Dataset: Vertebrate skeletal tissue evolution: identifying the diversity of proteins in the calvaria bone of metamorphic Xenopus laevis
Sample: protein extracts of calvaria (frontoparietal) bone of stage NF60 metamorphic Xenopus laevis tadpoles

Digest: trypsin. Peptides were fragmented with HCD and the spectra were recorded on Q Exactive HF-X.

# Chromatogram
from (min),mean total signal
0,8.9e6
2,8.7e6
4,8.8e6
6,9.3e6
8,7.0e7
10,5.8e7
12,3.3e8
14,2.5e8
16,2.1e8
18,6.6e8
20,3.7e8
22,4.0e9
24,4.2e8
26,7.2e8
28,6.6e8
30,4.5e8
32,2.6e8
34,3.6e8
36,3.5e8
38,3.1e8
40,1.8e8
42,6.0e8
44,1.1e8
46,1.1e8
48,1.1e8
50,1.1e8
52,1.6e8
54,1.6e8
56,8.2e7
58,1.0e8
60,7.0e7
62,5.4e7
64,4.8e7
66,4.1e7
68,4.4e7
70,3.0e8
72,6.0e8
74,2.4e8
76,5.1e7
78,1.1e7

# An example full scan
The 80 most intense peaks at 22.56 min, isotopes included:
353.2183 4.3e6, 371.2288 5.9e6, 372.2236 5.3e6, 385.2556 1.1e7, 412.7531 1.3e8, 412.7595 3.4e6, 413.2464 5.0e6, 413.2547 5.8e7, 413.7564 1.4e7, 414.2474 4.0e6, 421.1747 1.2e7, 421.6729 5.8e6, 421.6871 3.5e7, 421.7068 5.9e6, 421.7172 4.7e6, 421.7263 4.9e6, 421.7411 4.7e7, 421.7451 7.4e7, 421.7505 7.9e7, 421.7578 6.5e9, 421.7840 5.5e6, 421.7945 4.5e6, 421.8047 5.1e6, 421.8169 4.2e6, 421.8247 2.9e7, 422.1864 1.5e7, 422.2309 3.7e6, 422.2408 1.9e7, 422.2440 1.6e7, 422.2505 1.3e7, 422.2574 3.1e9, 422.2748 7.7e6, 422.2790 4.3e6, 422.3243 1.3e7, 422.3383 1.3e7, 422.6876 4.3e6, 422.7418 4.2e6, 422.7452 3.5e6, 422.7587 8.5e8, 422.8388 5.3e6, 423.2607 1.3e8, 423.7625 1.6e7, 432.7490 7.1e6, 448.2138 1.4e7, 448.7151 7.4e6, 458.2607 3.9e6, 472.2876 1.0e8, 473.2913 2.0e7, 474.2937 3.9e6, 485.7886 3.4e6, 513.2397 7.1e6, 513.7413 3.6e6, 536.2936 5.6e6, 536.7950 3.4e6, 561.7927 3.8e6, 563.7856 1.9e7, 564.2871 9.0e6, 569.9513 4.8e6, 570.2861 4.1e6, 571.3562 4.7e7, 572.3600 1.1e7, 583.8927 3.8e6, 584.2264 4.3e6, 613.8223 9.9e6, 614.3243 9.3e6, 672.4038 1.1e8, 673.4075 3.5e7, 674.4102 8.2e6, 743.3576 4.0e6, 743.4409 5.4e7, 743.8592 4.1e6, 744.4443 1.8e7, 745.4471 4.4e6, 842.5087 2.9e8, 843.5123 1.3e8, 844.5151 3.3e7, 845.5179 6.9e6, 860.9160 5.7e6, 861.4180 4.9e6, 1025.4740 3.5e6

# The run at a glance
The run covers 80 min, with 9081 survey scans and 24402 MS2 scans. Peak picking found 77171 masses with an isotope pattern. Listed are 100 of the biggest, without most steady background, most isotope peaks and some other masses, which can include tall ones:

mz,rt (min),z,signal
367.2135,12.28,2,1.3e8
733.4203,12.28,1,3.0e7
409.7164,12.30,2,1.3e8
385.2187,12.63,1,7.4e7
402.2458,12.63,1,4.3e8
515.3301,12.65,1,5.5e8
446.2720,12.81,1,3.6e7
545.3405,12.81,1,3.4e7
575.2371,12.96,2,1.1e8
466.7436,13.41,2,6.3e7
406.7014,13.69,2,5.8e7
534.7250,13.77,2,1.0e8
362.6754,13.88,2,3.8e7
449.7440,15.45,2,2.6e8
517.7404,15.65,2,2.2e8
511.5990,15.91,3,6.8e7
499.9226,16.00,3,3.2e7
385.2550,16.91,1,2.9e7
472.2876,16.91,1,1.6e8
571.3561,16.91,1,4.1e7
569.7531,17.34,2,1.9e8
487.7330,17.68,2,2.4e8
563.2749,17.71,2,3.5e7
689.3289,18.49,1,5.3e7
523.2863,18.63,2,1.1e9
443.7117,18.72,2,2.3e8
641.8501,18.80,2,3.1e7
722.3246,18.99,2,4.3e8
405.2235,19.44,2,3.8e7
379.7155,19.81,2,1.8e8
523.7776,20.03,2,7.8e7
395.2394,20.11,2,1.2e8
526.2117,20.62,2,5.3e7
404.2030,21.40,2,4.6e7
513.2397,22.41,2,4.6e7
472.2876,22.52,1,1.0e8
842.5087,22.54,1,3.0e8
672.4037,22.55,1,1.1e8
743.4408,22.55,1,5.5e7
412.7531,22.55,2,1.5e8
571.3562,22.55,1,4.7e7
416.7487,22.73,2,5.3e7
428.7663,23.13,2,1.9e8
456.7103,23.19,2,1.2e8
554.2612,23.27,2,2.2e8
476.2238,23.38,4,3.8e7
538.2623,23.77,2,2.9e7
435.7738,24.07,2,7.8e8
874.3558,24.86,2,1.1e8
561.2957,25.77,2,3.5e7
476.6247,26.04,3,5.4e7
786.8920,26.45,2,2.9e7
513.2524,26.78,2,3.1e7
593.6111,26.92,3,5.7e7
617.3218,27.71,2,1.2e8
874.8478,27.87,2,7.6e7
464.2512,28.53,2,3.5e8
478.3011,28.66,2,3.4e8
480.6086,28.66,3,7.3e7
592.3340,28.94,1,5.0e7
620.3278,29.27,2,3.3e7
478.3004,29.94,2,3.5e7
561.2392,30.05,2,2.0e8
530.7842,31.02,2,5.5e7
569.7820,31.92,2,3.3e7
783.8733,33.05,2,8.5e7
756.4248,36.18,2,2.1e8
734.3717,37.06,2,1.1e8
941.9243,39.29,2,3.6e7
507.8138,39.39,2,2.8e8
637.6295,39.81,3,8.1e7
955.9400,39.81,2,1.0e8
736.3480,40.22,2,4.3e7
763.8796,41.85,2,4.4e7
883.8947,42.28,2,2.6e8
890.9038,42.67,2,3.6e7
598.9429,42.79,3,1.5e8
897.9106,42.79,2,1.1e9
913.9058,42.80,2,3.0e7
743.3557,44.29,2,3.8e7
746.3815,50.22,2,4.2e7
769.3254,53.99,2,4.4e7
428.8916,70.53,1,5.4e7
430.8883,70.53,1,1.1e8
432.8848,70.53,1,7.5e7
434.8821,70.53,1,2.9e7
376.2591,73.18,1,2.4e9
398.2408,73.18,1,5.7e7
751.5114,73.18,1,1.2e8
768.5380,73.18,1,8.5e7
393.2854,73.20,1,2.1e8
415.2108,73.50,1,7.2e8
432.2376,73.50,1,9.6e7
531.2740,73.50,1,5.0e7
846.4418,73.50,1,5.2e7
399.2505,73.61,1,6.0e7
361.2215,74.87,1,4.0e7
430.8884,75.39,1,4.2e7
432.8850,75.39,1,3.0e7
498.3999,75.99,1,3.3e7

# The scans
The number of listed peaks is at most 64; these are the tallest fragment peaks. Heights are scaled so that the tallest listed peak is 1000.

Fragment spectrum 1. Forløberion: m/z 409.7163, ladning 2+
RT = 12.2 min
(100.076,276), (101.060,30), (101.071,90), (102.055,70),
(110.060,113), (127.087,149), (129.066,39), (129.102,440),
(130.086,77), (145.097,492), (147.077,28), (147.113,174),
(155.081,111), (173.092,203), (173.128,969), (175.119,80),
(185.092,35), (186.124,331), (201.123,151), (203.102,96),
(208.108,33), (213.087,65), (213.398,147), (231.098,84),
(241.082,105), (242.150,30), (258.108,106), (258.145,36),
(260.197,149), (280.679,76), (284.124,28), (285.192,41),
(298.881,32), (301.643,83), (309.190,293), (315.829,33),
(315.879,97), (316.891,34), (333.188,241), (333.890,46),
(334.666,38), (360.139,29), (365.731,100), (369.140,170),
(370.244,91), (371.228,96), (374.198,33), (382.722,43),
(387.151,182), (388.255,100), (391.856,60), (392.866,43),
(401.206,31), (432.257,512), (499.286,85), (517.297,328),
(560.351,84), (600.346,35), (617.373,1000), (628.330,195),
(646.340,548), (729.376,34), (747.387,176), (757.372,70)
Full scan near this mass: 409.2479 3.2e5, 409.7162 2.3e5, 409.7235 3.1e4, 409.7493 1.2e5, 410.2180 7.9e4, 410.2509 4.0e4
Fragment assignments: 147.113 is y1; 260.197 is y2; 388.255 is y3; 517.297 is y4; 646.340 is y5; 747.387 is y6; 374.198 is y6++; 173.092 is b2; 129.102 is y1-H2O; 130.086 is y1-NH3; 370.244 is y3-H2O; 371.228 is y3-NH3; 499.286 is y4-H2O; 628.330 is y5-H2O; 729.376 is y6-H2O; 155.081 is b2-H2O; 284.124 is b3-H2O; 145.097 is a2; 401.206 is parent-NH3++; 360.139 is internal TEE; 369.140 is internal EEQ-H2O; 387.151 is internal EEQ; 101.071 is immonium Q; 102.055 is immonium E
Call: ATEEQLK - very high, 99%

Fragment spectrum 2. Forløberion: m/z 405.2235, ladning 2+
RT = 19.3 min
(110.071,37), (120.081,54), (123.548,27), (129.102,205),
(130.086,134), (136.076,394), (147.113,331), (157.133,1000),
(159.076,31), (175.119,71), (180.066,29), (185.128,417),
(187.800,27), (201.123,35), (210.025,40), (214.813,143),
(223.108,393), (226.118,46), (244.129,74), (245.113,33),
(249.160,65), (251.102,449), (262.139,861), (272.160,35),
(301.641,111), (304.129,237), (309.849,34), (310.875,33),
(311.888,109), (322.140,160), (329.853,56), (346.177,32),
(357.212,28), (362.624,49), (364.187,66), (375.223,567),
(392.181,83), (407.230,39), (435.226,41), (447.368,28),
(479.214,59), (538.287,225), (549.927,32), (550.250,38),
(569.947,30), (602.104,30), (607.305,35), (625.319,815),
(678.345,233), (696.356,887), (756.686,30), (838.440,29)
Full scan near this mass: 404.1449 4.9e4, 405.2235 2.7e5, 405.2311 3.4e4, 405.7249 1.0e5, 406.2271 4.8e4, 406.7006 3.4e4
Fragment assignments: 147.113 is y1; 262.139 is y2; 375.223 is y3; 538.287 is y4; 625.319 is y5; 696.356 is y6; 185.128 is b2; 272.160 is b3; 435.226 is b4; 129.102 is y1-H2O; 130.086 is y1-NH3; 244.129 is y2-H2O; 245.113 is y2-NH3; 357.212 is y3-H2O; 607.305 is y5-H2O; 678.345 is y6-H2O; 157.133 is a2; 407.230 is a4; 159.076 is internal AS; 223.108 is internal SY-CO; 251.102 is internal SY; 304.129 is internal ASY-H2O; 322.140 is internal ASY; 346.177 is internal SYL-H2O; 364.187 is internal SYL; 392.181 is internal YLD; 479.214 is internal SYLD; 136.076 is immonium Y
Call: LASYLDK - very high, 99%

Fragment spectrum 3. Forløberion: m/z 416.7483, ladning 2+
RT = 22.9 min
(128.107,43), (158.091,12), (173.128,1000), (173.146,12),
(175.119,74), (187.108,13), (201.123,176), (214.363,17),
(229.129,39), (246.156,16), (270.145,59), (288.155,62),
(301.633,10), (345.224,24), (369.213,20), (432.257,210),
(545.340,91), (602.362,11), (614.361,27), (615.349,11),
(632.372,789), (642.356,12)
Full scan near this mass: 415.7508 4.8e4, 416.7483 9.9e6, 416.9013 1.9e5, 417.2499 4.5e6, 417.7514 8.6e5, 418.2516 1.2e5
Fragment assignments: 175.119 is y1; 246.156 is y2; 345.224 is y3; 432.257 is y4; 545.340 is y5; 632.372 is y6; 201.123 is b2; 288.155 is b3; 158.091 is y1-NH3; 229.129 is y2-NH3; 614.361 is y6-H2O; 615.349 is y6-NH3; 270.145 is b3-H2O; 173.128 is a2; 187.108 is internal SV
Call: SISISVAR - very high, 99%

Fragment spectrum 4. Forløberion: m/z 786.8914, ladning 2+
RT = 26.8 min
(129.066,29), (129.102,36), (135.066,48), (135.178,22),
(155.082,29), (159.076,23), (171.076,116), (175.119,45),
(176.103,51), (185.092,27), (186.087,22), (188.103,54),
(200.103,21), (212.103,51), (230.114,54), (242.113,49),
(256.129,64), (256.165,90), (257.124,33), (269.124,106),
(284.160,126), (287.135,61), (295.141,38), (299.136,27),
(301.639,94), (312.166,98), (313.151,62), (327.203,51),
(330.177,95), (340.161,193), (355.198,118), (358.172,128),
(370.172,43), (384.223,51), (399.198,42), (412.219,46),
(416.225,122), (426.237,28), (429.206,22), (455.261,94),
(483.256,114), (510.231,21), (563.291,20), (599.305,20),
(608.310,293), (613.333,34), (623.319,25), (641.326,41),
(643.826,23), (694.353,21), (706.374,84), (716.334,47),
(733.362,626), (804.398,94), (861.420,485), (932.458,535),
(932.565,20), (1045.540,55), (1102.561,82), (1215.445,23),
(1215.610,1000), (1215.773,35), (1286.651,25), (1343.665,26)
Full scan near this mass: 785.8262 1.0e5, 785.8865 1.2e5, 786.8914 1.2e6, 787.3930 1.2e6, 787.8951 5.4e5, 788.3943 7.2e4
Fragment assignments: 175.119 is y1; 416.225 is y4; 563.291 is y5; 733.362 is y7; 804.398 is y8; 861.420 is y9; 932.458 is y10; 1045.540 is y11; 1102.561 is y12; 1215.610 is y13; 608.310 is y13++; 1286.651 is y14; 643.826 is y14++; 1343.665 is y15; 129.066 is b2; 230.114 is b3; 287.135 is b4; 358.172 is b5; 641.326 is b8; 399.198 is y4-NH3; 716.334 is y7-NH3; 212.103 is b3-H2O; 269.124 is b4-H2O; 340.161 is b5-H2O; 510.231 is b7-H2O; 623.319 is b8-H2O; 694.353 is b9-H2O; 330.177 is a5; 613.333 is a8; 159.076 is internal TG; 171.076 is internal P[+15.9949]G; 185.092 is internal AP[+15.9949]; 200.103 is internal AGA; 242.113 is internal GAP[+15.9949]; 284.160 is internal P[+15.9949]GI; 299.136 is internal GAP[+15.9949]G; 313.151 is internal AGAP[+15.9949]; 355.198 is internal AP[+15.9949]GI; 412.219 is internal P[+15.9949]GIAG; 483.256 is internal P[+15.9949]GIAGA
Call: GATGAP[+15.9949]GIAGAP[+15.9949]GFP[+15.9949]GAR - moderate, 75%

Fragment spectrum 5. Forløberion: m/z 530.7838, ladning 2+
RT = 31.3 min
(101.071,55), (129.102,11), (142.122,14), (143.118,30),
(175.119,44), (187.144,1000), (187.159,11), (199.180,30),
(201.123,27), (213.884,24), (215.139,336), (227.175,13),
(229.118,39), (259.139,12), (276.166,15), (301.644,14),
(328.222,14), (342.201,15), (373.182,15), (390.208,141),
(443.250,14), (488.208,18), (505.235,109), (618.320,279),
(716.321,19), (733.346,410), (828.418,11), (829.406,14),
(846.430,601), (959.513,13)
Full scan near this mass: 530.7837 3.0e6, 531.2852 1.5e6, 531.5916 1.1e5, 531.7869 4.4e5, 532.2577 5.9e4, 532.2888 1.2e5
Fragment assignments: 175.119 is y1; 276.166 is y2; 390.208 is y3; 505.235 is y4; 618.320 is y5; 733.346 is y6; 846.430 is y7; 959.513 is y8; 215.139 is b2; 328.222 is b3; 443.250 is b4; 259.139 is y2-NH3; 373.182 is y3-NH3; 488.208 is y4-NH3; 716.321 is y6-NH3; 828.418 is y7-H2O; 829.406 is y7-NH3; 187.144 is a2; 199.180 is internal LL-CO; 201.123 is internal LD-CO; 227.175 is internal LL; 229.118 is internal LD; 342.201 is internal LLD
Call: TLLDIDNTR - very high, 99%

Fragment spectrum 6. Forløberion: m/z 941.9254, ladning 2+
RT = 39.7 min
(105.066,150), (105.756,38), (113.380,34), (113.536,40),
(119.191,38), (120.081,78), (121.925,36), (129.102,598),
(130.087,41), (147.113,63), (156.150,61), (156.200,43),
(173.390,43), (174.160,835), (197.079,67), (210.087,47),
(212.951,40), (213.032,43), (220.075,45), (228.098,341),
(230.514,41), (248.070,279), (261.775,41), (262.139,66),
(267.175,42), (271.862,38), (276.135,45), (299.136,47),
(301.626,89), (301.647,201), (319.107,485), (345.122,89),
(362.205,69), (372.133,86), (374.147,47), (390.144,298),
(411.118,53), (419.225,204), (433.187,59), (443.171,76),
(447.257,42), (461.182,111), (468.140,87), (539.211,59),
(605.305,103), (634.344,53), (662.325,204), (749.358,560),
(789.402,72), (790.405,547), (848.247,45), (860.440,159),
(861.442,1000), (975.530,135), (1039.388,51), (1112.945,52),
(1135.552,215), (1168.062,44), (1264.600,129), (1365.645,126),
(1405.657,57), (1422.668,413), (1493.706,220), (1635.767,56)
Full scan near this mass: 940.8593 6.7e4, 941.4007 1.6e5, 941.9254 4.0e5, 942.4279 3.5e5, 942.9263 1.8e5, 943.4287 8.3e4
Fragment assignments: 147.113 is y1; 362.205 is y3; 419.225 is y4; 605.305 is y5; 662.325 is y6; 749.358 is y7; 975.530 is y9; 1135.552 is y10; 1264.600 is y11; 1365.645 is y12; 1422.668 is y13; 1493.706 is y14; 1635.767 is y16; 248.070 is b2; 319.107 is b3; 390.144 is b4; 461.182 is b5; 129.102 is y1-H2O; 130.087 is y1-NH3; 372.133 is b4-H2O; 443.171 is b5-H2O; 220.075 is a2; 433.187 is a5; 374.147 is internal C[+57.0215]AAA
Call: SC[+57.0215]AAAGTEC[+57.0215]LISGWGNTK - very high, 99%

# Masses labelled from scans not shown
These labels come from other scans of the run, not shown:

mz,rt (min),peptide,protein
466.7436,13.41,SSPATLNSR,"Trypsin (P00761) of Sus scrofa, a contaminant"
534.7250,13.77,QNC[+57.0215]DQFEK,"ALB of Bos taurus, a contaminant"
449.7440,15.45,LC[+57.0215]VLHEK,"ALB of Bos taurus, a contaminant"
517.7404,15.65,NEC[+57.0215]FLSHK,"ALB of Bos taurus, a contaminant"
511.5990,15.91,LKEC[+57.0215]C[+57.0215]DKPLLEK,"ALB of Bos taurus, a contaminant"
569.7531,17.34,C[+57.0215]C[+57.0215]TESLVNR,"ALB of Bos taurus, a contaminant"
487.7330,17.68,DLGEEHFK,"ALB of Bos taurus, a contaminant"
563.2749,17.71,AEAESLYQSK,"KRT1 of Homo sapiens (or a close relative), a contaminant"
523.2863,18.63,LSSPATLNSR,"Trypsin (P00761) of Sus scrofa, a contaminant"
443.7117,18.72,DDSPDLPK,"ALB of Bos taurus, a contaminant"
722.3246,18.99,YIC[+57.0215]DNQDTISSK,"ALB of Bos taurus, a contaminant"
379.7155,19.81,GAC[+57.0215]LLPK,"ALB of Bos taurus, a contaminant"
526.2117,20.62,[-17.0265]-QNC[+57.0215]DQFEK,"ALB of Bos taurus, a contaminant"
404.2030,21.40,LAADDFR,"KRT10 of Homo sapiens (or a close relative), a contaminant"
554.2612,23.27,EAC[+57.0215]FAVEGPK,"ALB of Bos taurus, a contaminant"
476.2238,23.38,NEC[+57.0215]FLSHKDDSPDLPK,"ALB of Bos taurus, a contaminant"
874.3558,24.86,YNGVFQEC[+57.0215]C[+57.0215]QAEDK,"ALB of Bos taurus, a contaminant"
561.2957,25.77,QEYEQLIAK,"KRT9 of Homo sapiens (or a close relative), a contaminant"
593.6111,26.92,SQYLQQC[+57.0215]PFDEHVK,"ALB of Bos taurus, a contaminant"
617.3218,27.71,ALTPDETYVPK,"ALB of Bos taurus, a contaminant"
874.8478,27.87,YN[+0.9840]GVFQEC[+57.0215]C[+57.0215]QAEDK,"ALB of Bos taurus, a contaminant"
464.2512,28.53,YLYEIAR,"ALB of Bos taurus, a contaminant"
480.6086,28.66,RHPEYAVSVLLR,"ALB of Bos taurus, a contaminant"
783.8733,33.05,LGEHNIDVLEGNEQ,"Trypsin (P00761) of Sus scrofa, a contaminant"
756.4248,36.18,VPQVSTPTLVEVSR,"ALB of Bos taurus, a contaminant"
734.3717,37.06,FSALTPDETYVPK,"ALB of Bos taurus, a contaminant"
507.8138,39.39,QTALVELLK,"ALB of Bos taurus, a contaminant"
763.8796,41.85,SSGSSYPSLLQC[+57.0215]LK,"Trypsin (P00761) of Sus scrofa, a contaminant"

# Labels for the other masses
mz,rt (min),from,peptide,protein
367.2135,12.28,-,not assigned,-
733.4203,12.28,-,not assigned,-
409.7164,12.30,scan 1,ATEEQLK,"ALB of Bos taurus, a contaminant"
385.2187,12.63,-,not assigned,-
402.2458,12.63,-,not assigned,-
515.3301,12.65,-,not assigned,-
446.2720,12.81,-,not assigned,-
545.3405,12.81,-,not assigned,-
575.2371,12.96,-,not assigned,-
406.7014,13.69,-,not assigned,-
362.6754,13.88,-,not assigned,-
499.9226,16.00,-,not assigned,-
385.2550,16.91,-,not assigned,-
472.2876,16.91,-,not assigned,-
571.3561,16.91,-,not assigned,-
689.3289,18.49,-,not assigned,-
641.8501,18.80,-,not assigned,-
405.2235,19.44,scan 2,LASYLDK,"KRT10 of Homo sapiens (or a close relative), a contaminant"
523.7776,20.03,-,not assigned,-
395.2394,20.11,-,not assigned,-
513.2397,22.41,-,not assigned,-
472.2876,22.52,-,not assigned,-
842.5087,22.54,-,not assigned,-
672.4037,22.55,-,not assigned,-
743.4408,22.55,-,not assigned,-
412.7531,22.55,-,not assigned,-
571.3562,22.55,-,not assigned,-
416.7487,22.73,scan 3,SISISVAR,"KRT1 of Homo sapiens (or a close relative), a contaminant"
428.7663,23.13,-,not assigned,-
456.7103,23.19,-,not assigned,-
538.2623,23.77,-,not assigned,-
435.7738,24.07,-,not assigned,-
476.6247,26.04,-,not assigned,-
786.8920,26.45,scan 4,GATGAP[+15.9949]GIAGAP[+15.9949]GFP[+15.9949]GAR (uncertain),"a variant or close relative of col1a1.L, if the peptide is right"
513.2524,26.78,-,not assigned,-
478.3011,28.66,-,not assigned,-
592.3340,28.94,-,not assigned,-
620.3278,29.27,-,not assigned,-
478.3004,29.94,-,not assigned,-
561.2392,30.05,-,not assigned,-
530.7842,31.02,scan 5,TLLDIDNTR,"KRT9 of Homo sapiens (or a close relative), a contaminant"
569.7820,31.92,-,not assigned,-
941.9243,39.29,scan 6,SC[+57.0215]AAAGTEC[+57.0215]LISGWGNTK,"Trypsin (P00761) of Sus scrofa, a contaminant"
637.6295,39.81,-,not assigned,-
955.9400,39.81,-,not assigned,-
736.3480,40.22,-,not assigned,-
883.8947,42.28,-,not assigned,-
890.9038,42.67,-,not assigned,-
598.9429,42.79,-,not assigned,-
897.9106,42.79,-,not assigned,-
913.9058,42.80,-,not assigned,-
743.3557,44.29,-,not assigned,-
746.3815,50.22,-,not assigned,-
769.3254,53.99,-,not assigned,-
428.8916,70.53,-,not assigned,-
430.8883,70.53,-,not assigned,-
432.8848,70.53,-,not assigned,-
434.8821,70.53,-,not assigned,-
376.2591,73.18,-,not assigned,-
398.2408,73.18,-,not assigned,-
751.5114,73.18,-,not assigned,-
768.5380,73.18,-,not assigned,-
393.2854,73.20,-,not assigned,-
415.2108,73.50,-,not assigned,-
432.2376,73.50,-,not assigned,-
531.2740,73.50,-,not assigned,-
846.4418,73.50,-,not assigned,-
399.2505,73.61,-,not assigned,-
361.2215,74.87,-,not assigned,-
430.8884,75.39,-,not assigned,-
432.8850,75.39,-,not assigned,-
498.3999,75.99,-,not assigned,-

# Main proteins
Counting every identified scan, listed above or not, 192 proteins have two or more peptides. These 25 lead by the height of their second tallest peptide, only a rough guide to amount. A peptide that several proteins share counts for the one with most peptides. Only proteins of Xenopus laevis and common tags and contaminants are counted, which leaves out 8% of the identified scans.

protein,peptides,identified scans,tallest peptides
"Trypsin (P00761, Sus scrofa), a common contaminant",37,272,6.5e9 1.1e9 8.5e7
"Albumin (ALB, P02769, Bos taurus), a common contaminant",160,869,5.5e8 5.0e8 4.7e8
"Keratin, type II cytoskeletal 1 (KRT1, P04264, Homo sapiens), a common contaminant",66,195,1.8e8 1.2e8 1.0e8
"Keratin, type I cytoskeletal 9 (KRT9, P35527, Homo sapiens), a common contaminant",31,107,5.6e7 5.5e7 3.8e7
"Keratin, type I cytoskeletal 10 (KRT10, P13645, Homo sapiens), a common contaminant",40,94,5.0e7 4.6e7 4.5e7
"Keratin, type II cytoskeletal 2 epidermal (KRT2, P35908, Homo sapiens), a common contaminant",49,95,2.9e7 2.8e7 2.6e7
"Cystatin fetuin-A-type domain-containing protein (XELAEV_18029649mg, A0A974CTW0)",15,30,3.7e7 2.7e7 2.1e7
"Collagen alpha-1(II) chain (col1a1.L, A0A1L8ESC0)",62,136,2.9e7 2.6e7 1.9e7
"Histone H4 (XELAEV_18028549mg, A0A974CQL4)",18,40,4.6e7 1.7e7 1.5e7
"Fibrillar collagen NC1 domain-containing protein (XELAEV_18032976mg, A0A974HDI8)",47,80,2.1e7 1.4e7 1.3e7
"Collagen type I alpha 2 L homeolog isoform X1 (col1a2.L, A0A1L8FVR5)",26,47,1.2e7 8.2e6 7.7e6
"LOW QUALITY PROTEIN: uncharacterized protein LOC108705669 (LOC108705669, A0A8J1KMI6)",4,10,2.8e7 6.1e6 1.9e6
"Alpha-2-HS-glycoprotein L homeolog precursor (MGC116429, Q4KLF4)",6,11,1.3e7 5.6e6 5.1e6
"Keratin, type I cytoskeletal 14 (KRT14, P02533, Homo sapiens), a common contaminant",18,27,6.1e6 4.5e6 3.4e6
"Keratin, type II cytoskeletal 5 (KRT5, P13647, Homo sapiens), a common contaminant",22,42,7.9e6 4.4e6 3.9e6
"IZUMO1 receptor, JUNO L homeolog precursor (izumo1r.L, Q6GPF7)",8,23,4.6e6 4.4e6 4.4e6
Polyubiquitin (P62972),6,14,5.2e6 3.2e6 6.6e5
"coagulation factor Xa (f10.L, Q6PAG2)",9,16,4.0e6 3.0e6 2.9e6
"Transthyretin (TTR, O46375, Bos taurus), a common contaminant",5,7,3.4e6 3.0e6 1.5e6
"Biglycan (bgn, Q9IB75)",14,16,2.9e6 2.6e6 1.9e6
"Apolipoprotein A-I precursor (apoa1.S, Q7SZA1)",14,21,2.4e6 2.1e6 2.0e6
"Insulin-like growth factor-binding protein 5 (igfbp5, Q90WV8)",7,9,3.4e6 2.0e6 4.7e5
"Apolipoprotein C-I (apoc1.L, A0A1L8FN76)",4,6,2.9e6 1.9e6 9.4e5
"Dermcidin (DCD, P81605, Homo sapiens), a common contaminant",3,5,3.6e6 1.9e6 2.6e5
"Aggrecan core protein (acan.L, A0A8J1MMW8)",22,29,3.0e6 1.7e6 1.5e6